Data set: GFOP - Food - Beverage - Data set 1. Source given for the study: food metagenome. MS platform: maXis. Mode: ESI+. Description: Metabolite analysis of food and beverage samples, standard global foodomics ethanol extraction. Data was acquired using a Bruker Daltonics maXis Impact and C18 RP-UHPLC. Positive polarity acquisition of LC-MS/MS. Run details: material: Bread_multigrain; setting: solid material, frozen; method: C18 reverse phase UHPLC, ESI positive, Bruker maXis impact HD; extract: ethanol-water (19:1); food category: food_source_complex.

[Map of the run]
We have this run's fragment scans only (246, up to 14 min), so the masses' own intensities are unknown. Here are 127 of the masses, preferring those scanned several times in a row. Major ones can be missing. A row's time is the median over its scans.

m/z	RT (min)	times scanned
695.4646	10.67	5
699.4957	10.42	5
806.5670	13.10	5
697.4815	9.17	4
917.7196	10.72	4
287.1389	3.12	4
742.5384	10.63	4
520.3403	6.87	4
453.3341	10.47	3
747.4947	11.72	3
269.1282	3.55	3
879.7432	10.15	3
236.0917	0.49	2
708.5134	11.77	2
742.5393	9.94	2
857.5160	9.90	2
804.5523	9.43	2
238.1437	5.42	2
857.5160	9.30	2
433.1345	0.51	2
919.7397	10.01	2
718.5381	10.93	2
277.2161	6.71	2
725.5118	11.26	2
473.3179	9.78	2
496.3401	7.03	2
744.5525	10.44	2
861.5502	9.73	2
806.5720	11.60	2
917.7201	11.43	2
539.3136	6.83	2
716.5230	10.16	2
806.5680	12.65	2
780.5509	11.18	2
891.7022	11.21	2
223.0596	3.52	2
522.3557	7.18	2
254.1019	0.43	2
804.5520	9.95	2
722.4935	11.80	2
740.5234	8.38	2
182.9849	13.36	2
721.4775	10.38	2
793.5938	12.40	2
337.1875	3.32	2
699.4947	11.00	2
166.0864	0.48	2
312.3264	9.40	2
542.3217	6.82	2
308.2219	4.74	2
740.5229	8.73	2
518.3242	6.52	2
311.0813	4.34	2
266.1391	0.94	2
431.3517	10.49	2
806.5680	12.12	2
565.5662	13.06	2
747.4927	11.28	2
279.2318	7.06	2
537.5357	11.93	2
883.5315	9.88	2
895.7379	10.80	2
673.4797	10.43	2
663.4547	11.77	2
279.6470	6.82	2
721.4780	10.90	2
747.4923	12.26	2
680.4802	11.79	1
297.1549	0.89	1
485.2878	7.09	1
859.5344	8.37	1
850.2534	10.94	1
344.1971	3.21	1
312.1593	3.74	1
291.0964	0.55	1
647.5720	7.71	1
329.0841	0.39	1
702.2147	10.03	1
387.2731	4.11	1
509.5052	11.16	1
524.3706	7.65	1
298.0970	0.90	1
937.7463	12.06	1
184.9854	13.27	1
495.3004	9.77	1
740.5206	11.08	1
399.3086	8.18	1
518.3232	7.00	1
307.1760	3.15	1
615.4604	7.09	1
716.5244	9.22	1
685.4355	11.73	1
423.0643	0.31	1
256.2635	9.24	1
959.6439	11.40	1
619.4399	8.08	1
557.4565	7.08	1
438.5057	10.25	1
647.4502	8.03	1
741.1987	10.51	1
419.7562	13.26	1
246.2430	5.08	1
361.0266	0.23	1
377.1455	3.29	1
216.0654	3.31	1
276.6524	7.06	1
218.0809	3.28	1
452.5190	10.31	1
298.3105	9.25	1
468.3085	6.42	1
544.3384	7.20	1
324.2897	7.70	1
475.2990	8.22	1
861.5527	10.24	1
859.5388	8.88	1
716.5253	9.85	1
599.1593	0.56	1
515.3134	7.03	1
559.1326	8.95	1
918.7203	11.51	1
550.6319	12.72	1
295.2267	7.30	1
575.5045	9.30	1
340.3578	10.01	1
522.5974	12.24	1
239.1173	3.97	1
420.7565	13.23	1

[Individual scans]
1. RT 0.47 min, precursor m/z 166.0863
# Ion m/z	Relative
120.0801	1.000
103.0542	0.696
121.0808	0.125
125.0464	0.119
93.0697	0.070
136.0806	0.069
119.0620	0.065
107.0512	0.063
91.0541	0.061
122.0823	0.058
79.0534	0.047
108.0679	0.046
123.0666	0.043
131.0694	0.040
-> Level 2: Phenylalanine | C9H11NO2 | [M+H]+ | NC(Cc1ccccc1)C(=O)O. Compound class: Organic acids and derivatives > Carboxylic acids and derivatives.
Assigned peaks: 120.0801 = C8H10N+ phenylalanine immonium; 103.0542 = C8H7+ (loss of CH5NO2); 93.0697 = C7H9+ (*Cc1ccccc1); 91.0541 = C7H7+ benzyl/tropylium; 79.0534 = C6H7+ (*c1ccccc1)

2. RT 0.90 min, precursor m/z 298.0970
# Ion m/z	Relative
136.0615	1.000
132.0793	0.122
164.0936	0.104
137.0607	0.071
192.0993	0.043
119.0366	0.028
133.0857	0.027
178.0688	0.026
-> Likely 5'-methylthioadenosine, CSCC1OC(n2cnc3c(N)ncnc32)C(O)C1O (C11H15N5O3S, [M+H]+).
Ranked candidates for C11H15N5O3S [M+H]+: 5'-methylthioadenosine, CSCC1OC(n2cnc3c(N)ncnc32)C(O)C1O, p=72%; other, p=28%
Assigned peaks: 164.0936 = C7H10N5+; 136.0615 = C5H6N5+ protonated adenine

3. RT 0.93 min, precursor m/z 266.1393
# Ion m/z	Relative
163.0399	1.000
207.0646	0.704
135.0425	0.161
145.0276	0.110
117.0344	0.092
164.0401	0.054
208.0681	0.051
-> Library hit: Caffeoylcholine; C14H20NO4; [M]+; c1cc(C=CC(=O)OCC[N+](C)(C)C)cc(O)c1O.
Assigned peaks: 207.0646 = C11H11O4+ (*CCOC(=O)C=Cc1ccc(O)c(O)c1); 145.0276 = C9H5O2+; 117.0344 = C8H5O+

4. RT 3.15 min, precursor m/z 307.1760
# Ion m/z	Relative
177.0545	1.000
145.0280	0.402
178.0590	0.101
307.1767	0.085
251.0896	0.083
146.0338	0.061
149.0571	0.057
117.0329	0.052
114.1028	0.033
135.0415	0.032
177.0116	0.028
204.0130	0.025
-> Tentative: Feruloyl agmatine (C15H22N4O3, [M+H]+), COc1cc(C=CC(=O)NCCCCN=C(N)N)ccc1O, or a close isomer. Class: Phenylpropanoids and polyketides / Cinnamic acids and derivatives.
Assigned peaks: 307.1767 = C15H23N4O3+ precursor; 177.0545 = C10H9O3+; 145.0280 = C9H5O2+; 117.0329 = C8H5O+; 114.1028 = C5H12N3+

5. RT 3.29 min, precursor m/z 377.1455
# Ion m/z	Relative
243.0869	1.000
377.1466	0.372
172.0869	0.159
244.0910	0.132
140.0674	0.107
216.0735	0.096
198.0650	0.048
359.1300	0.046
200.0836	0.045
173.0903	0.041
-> Putatively Riboflavin (C17H20N4O6, [M+H]+): Cc1cc2nc3c(O)nc(=O)nc-3n(CC(O)C(O)C(O)CO)c2cc1C. Belongs to Organoheterocyclic compounds > Pteridines and derivatives.
Assigned peaks: 377.1466 = C17H21N4O6+ precursor; 172.0869 = C10H10N3+

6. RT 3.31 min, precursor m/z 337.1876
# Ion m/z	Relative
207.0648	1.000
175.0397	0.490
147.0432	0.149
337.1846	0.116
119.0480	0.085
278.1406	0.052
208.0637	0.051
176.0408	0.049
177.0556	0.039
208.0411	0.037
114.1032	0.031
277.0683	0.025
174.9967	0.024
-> Tentatively Sinapoylagmatine, COc1cc(C=CC(=O)NCCCCN=C(N)N)cc(OC)c1O (C16H24N4O4, [M+H]+). Class: Cinnamic acids and derivatives.
Ranked candidates for C16H24N4O4 [M+H]+: Sinapoylagmatine, COc1cc(C=CC(=O)NCCCCN=C(N)N)cc(OC)c1O, p=66%; other, p=34%
Assigned peaks: 337.1846 = C16H25N4O4+ precursor; 207.0648 = C11H11O4+; 175.0397 = C10H7O3+; 147.0432 = C9H7O2+

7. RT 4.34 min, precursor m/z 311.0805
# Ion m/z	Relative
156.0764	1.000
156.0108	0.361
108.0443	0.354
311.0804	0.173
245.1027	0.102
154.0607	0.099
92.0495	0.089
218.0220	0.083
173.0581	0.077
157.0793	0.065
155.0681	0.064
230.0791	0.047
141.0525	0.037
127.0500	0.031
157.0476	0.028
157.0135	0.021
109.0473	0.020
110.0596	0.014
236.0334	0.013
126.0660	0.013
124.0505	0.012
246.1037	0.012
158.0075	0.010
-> Likely Sulfadimethoxine, COc1cc(NS(=O)(=O)c2ccc(N)cc2)nc(OC)n1 (C12H14N4O4S, [M+H]+). Class: Benzene and substituted derivatives.
Ranked candidates for C12H14N4O4S [M+H]+: Sulfadimethoxine, COc1cc(NS(=O)(=O)c2ccc(N)cc2)nc(OC)n1, p=79%; sulphamoprine, COc1cc(OC)nc(NS(=O)(=O)c2ccc(N)cc2)n1, p=9%; Sulfadoxine, COc1ncnc(NS(=O)(=O)c2ccc(N)cc2)c1OC, p=5%; other, p=7%
Assigned peaks: 311.0804 = C12H15N4O4S+ precursor; 245.1027 = C12H13N4O2+ (loss of H2O2S); 218.0220 = C6H8N3O4S+ (*S(=O)(=O)Nc1cc(OC)nc(OC)n1); 156.0764 = C6H10N3O2+ (*Nc1cc(OC)nc(OC)n1); 156.0108 = C6H6NO2S+ (*S(=O)(=O)c1ccc(N)cc1); 154.0607 = C6H8N3O2+ (*Nc1cc(OC)nc(OC)n1); 108.0443 = C6H6NO+; 92.0495 = C6H6N+ (*c1ccc(N)cc1)

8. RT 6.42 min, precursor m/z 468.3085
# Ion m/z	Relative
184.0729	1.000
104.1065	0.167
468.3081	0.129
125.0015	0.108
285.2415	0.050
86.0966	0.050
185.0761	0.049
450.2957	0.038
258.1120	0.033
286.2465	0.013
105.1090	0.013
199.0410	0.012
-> Fragments are those of a lysophosphatidylcholine. Mass fits LPC 14:0, C22H46NO7P, as [M+H]+. Branching and the place of the chain on the backbone are not determined.
Assigned peaks: 468.3081 = C22H47NO7P+ precursor; 285.2415 = C17H33O3+; 184.0729 = C5H15NO4P+; 104.1065 = C5H14NO+; 86.0966 = C5H12N+

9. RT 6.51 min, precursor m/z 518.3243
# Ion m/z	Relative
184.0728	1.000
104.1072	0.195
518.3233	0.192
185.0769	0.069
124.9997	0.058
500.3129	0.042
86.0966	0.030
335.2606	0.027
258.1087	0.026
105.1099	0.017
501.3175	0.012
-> [M+H]+ of LPC 18:3, C26H48NO7P (rule-based lipid annotation).
Assigned peaks: 518.3233 = C26H49NO7P+ precursor; 500.3129 = C26H47NO6P+ (loss of H2O); 184.0728 = C5H15NO4P+; 124.9997 = C2H6O4P+; 104.1072 = C5H14NO+

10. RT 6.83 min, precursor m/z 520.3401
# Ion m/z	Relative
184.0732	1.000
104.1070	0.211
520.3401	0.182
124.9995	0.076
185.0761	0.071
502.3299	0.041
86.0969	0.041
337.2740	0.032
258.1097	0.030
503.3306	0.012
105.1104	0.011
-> LPC 18:2, C26H50NO7P, [M+H]+; lysophosphatidylcholine by its class-specific fragments.
Assigned peaks: 520.3401 = C26H51NO7P+ precursor; 502.3299 = C26H49NO6P+ (loss of H2O); 184.0732 = C5H15NO4P+; 124.9995 = C2H6O4P+; 104.1070 = C5H14NO+; 86.0969 = C5H12N+

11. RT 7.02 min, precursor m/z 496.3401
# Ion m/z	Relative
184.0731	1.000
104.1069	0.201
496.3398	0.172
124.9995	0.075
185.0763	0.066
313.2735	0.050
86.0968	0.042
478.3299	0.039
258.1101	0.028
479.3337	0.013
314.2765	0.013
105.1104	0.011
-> [M+H]+ of LPC 16:0, C24H50NO7P (rule-based lipid annotation). Branching and the place of the chain on the backbone are not determined.
Assigned peaks: 496.3398 = C24H51NO7P+ precursor; 313.2735 = C19H37O3+; 184.0731 = C5H15NO4P+; 124.9995 = C2H6O4P+; 104.1069 = C5H14NO+; 86.0968 = C5H12N+

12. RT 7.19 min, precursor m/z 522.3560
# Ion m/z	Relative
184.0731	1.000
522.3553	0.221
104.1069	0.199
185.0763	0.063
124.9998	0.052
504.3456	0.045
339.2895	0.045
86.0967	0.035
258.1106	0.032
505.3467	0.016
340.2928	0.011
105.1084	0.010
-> LPC 18:1, C26H52NO7P, [M+H]+; lysophosphatidylcholine by its class-specific fragments.
Assigned peaks: 522.3553 = C26H53NO7P+ precursor; 504.3456 = C26H51NO6P+ (loss of H2O); 339.2895 = C21H39O3+; 184.0731 = C5H15NO4P+; 124.9998 = C2H6O4P+; 104.1069 = C5H14NO+

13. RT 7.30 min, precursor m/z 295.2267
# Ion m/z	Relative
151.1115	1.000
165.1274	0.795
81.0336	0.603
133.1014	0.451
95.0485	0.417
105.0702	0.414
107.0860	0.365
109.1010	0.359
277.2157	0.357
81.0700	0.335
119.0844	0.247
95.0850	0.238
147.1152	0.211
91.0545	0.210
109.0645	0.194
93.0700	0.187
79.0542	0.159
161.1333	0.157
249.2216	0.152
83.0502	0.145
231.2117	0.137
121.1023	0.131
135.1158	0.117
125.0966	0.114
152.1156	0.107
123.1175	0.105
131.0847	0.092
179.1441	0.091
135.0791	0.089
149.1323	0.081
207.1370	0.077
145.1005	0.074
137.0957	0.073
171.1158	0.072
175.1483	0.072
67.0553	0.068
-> Probably FA 18:3;O, C18H30O3, as [M+H]+.
Assigned peaks: 277.2157 = C18H29O2+ (loss of H2O); 249.2216 = C17H29O+ (loss of CH2O2); 207.1370 = C13H19O2+ (loss of C5H12O); 175.1483 = C13H19+; 165.1274 = C11H17O+; 161.1333 = C12H17+; 151.1115 = C10H15O+; 149.1323 = C11H17+; 145.1005 = C11H13+; 137.0957 = C9H13O+; 135.1158 = C10H15+; 133.1014 = C10H13+; 131.0847 = C10H11+; 125.0966 = C8H13O+; 123.1175 = C9H15+; 109.1010 = C8H13+; 109.0645 = C7H9O+; 107.0860 = C8H11+; 105.0702 = C8H9+; 95.0850 = C7H11+; 95.0485 = C6H7O+; 93.0700 = C7H9+; 91.0545 = C7H7+; 81.0700 = C6H9+; 81.0336 = C5H5O+; 79.0542 = C6H7+

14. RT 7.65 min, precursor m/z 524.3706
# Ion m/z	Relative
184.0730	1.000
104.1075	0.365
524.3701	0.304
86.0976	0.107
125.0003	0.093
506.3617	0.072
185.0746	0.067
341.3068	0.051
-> lysophosphatidylcholine; LPC 18:0; C26H54NO7P; [M+H]+.
Assigned peaks: 524.3701 = C26H55NO7P+ precursor; 506.3617 = C26H53NO6P+ (loss of H2O); 184.0730 = C5H15NO4P+; 125.0003 = C2H6O4P+; 104.1075 = C5H14NO+

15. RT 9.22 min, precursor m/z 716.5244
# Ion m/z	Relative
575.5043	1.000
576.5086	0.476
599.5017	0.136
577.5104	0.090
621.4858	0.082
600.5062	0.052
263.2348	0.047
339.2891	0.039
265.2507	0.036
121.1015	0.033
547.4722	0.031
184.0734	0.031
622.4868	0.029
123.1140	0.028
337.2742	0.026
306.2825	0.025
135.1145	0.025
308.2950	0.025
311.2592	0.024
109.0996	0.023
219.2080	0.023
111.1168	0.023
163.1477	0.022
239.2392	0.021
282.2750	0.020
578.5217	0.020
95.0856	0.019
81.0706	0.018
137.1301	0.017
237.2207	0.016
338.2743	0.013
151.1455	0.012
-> phosphatidylethanolamine; PE 34:2; C39H74NO8P; [M+H]+.
Assigned peaks: 621.4858 = C34H70O7P+ (loss of C5H5NO); 575.5043 = C37H67O4+

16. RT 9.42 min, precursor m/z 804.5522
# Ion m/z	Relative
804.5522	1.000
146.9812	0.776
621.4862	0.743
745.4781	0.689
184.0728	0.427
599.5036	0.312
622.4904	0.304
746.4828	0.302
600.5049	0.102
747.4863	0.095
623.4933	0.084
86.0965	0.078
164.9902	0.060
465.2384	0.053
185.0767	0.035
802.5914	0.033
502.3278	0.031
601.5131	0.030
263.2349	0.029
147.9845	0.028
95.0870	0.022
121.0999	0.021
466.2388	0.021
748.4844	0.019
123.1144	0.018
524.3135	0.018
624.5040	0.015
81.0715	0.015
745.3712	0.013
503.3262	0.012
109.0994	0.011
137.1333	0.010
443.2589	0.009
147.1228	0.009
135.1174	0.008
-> A weak lead: PC 36:4, C44H80NO8P, [M+Na]+.
Assigned peaks: 804.5522 = C44H80NNaO8P+ precursor; 745.4781 = C41H71NaO8P+ (loss of C3H9N); 599.5036 = C39H67O4+; 146.9812 = C2H5NaO4P+; 86.0965 = C5H12N+

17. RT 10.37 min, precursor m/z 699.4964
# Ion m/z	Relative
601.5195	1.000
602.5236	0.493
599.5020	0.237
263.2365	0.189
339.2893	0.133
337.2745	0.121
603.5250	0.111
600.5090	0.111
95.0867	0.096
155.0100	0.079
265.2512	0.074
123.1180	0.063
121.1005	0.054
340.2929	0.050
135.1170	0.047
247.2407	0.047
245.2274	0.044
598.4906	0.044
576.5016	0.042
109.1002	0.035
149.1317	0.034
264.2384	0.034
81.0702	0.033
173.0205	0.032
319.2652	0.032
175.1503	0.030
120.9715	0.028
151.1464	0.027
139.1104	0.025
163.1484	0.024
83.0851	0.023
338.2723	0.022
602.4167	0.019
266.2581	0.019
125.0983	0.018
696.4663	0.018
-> Lipid PA 36:3 (C39H71O8P, [M+H]+); chains and positions are not fixed.
Assigned peaks: 601.5195 = C39H69O4+ (loss of H3PO4); 600.5090 = C39H68O4+•; 599.5020 = C39H67O4+; 339.2893 = C21H39O3+; 337.2745 = C21H37O3+; 263.2365 = C18H31O+; 155.0100 = C3H8O5P+; 135.1170 = C10H15+; 121.1005 = C9H13+

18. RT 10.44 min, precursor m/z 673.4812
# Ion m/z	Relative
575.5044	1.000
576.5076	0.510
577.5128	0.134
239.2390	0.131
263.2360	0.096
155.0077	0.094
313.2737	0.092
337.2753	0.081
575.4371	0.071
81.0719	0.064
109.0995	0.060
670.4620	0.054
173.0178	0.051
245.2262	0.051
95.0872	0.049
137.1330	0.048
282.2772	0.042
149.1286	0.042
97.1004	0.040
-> Probably PA 34:2, C37H69O8P, as [M+H]+. Another ion of the same compound would help confirm this.
Assigned peaks: 575.5044 = C37H67O4+ (loss of H3PO4); 313.2737 = C19H37O3+; 263.2360 = C18H31O+; 245.2262 = C18H29+; 137.1330 = C10H17+; 97.1004 = C7H13+

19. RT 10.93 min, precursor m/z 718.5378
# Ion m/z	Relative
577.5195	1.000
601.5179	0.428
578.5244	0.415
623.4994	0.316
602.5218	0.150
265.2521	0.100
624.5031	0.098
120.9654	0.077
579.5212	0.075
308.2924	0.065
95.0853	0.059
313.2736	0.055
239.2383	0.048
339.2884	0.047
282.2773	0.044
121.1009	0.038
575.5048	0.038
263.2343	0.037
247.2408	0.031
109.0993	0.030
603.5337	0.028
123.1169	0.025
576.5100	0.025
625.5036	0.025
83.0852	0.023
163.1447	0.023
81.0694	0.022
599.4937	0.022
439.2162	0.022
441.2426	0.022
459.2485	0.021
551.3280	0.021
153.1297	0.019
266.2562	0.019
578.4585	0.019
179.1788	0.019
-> Fragments are those of a phosphatidylethanolamine. Mass fits PE 34:1, C39H76NO8P, as [M+H]+. Only the total of carbons and double bonds is known.
Assigned peaks: 623.4994 = C34H72O7P+ (loss of C5H5NO); 577.5195 = C37H69O4+; 339.2884 = C21H39O3+; 313.2736 = C19H37O3+; 265.2521 = C18H33O+; 95.0853 = C7H11+

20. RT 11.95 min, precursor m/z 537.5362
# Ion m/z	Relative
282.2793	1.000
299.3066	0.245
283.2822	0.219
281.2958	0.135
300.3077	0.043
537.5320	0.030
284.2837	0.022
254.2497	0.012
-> [M+H]+ of C34H68N2O2; a weak lead is N-[2-(hexadecanoylamino)ethyl]hexadecanamide, CCCCCCCCCCCCCCCC(=O)NCCNC(=O)CCCCCCCCCCCCCCC or something close to it. Class: Fatty Acyls.
Assigned peaks: 537.5320 = C34H69N2O2+ precursor; 299.3066 = C18H39N2O+; 282.2793 = C18H36NO+; 281.2958 = C18H37N2+

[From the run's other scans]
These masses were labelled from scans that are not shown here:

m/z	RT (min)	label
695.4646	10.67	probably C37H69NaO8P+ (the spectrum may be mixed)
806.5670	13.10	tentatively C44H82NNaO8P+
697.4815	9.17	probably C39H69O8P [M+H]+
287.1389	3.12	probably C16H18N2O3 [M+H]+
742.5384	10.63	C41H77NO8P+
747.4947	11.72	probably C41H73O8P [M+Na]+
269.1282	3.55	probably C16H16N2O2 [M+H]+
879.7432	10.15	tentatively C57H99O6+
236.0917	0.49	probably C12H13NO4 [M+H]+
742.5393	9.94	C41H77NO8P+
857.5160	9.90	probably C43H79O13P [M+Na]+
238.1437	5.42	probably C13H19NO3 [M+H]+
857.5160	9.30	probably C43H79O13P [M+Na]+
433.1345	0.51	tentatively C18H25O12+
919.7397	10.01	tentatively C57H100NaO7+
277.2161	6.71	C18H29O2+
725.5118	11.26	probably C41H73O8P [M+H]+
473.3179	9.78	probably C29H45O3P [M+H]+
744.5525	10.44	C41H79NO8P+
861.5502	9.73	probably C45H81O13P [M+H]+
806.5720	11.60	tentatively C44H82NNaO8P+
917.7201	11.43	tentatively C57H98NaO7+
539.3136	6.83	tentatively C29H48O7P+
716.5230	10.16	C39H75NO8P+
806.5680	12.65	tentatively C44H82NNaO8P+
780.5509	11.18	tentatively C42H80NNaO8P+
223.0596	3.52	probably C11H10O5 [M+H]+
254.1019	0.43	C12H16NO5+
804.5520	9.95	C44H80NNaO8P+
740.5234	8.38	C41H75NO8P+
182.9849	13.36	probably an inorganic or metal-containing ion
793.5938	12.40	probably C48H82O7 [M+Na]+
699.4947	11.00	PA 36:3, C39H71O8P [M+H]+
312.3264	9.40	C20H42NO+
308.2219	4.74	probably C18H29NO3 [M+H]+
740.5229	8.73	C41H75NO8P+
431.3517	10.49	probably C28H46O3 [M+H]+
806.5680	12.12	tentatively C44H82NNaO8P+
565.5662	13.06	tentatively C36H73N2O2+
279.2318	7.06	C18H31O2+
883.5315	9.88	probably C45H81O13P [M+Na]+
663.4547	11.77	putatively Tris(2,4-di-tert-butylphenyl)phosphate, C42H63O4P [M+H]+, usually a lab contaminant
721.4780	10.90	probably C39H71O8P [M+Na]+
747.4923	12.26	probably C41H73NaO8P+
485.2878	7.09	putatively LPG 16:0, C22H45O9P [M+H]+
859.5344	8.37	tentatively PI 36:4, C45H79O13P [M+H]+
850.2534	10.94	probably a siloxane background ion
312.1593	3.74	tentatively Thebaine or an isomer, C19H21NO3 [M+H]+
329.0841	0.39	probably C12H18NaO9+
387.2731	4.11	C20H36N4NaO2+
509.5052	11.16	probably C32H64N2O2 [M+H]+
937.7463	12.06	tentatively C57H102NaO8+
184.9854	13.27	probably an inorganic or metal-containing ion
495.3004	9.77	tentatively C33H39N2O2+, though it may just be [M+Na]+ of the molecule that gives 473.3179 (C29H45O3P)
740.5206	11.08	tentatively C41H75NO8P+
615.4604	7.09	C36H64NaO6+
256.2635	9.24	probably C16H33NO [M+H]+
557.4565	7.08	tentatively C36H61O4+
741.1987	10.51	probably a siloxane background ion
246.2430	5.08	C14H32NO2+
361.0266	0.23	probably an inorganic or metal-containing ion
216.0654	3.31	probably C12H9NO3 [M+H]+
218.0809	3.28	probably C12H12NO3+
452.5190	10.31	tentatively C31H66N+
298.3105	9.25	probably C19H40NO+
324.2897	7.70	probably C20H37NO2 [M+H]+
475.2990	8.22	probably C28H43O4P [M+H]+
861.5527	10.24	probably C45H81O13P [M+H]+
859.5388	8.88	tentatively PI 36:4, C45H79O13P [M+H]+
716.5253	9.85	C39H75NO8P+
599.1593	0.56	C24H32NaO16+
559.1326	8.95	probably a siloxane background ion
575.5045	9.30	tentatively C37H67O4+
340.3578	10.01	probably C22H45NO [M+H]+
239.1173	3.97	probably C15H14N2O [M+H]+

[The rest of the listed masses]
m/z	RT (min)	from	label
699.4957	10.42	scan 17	PA 36:3, C39H71O8P [M+H]+
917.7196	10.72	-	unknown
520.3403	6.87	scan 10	LPC 18:2, C26H50NO7P [M+H]+
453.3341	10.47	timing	probably [M+Na]+ of the molecule that gives 431.3517 (C28H46O3)
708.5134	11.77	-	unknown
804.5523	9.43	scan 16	tentatively PC 36:4, C44H80NO8P [M+Na]+
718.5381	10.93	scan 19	PE 34:1, C39H76NO8P [M+H]+
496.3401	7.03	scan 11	LPC 16:0, C24H50NO7P [M+H]+
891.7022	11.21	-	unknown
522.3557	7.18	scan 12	LPC 18:1, C26H52NO7P [M+H]+
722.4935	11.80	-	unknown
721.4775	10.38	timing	probably [M+Na]+ of the molecule that gives 699.4957 (PA 36:3)
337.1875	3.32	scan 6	tentatively Sinapoylagmatine, C16H24N4O4 [M+H]+
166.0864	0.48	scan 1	putatively Phenylalanine, C9H11NO2 [M+H]+
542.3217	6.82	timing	probably [M+Na]+ of the molecule that gives 520.3403 (LPC 18:2)
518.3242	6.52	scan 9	LPC 18:3, C26H48NO7P [M+H]+
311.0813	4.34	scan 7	likely Sulfadimethoxine, C12H14N4O4S [M+H]+, often an added standard
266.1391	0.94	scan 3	putatively Caffeoylcholine, C14H20NO4 [M]+
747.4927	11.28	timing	probably [M+Na]+ of the molecule that gives 725.5118 (C41H73O8P)
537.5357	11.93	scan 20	tentatively N-[2-(hexadecanoylamino)ethyl]hexadecanamide or an isomer, C34H68N2O2 [M+H]+, usually a lab contaminant
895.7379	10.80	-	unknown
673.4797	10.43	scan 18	likely PA 34:2, C37H69O8P [M+H]+
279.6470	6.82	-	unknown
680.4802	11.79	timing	probably [M+NH4]+ of the molecule that gives 663.4547 (putatively Tris(2,4-di-tert-butylphenyl)phosphate), usually a lab contaminant
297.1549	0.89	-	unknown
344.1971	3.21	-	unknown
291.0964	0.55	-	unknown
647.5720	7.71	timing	probably [2M+H]+ of the molecule that gives 324.2897 (C20H37NO2)
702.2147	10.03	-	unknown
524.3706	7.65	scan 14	LPC 18:0, C26H54NO7P [M+H]+
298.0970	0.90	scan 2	likely 5'-methylthioadenosine, C11H15N5O3S [M+H]+
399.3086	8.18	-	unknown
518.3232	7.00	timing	probably [M+Na]+ of the molecule that gives 496.3401 (LPC 16:0)
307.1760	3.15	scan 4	tentatively Feruloyl agmatine or an isomer, C15H22N4O3 [M+H]+
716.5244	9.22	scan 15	PE 34:2, C39H74NO8P [M+H]+
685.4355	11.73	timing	probably [M+Na]+ of the molecule that gives 663.4547 (putatively Tris(2,4-di-tert-butylphenyl)phosphate), usually a lab contaminant
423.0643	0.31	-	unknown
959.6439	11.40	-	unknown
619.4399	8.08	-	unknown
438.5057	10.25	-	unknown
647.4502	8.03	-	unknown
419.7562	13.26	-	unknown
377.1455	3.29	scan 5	putatively Riboflavin, C17H20N4O6 [M+H]+
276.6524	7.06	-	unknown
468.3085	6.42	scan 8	LPC 14:0, C22H46NO7P [M+H]+
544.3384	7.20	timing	probably [M+Na]+ of the molecule that gives 522.3557 (LPC 18:1)
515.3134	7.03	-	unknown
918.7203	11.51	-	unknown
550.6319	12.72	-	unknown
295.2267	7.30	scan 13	likely FA 18:3;O, C18H30O3 [M+H]+
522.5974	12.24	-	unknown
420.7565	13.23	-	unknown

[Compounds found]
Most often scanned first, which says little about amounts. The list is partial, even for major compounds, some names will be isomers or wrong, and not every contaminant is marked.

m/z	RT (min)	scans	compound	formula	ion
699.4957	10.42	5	PA 36:3	C39H71O8P	[M+H]+
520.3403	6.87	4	LPC 18:2	C26H50NO7P	[M+H]+
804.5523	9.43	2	tentatively PC 36:4	C44H80NO8P	[M+Na]+
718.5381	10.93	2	PE 34:1	C39H76NO8P	[M+H]+
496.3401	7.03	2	LPC 16:0	C24H50NO7P	[M+H]+
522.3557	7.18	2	LPC 18:1	C26H52NO7P	[M+H]+
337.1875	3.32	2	tentatively Sinapoylagmatine	C16H24N4O4	[M+H]+
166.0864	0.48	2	putatively Phenylalanine	C9H11NO2	[M+H]+
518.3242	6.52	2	LPC 18:3	C26H48NO7P	[M+H]+
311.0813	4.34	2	likely Sulfadimethoxine, often an added standard	C12H14N4O4S	[M+H]+
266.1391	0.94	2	putatively Caffeoylcholine	C14H20NO4	[M]+
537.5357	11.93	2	tentatively N-[2-(hexadecanoylamino)ethyl]hexadecanamide or an isomer, usually a lab contaminant	C34H68N2O2	[M+H]+
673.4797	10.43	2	likely PA 34:2	C37H69O8P	[M+H]+
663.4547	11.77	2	putatively Tris(2,4-di-tert-butylphenyl)phosphate, usually a lab contaminant	C42H63O4P	[M+H]+
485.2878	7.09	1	putatively LPG 16:0	C22H45O9P	[M+H]+
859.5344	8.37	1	tentatively PI 36:4	C45H79O13P	[M+H]+
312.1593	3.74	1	tentatively Thebaine or an isomer	C19H21NO3	[M+H]+
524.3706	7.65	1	LPC 18:0	C26H54NO7P	[M+H]+
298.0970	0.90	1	likely 5'-methylthioadenosine	C11H15N5O3S	[M+H]+
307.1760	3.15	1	tentatively Feruloyl agmatine or an isomer	C15H22N4O3	[M+H]+
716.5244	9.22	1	PE 34:2	C39H74NO8P	[M+H]+
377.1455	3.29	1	putatively Riboflavin	C17H20N4O6	[M+H]+
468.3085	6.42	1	LPC 14:0	C22H46NO7P	[M+H]+
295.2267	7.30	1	likely FA 18:3;O	C18H30O3	[M+H]+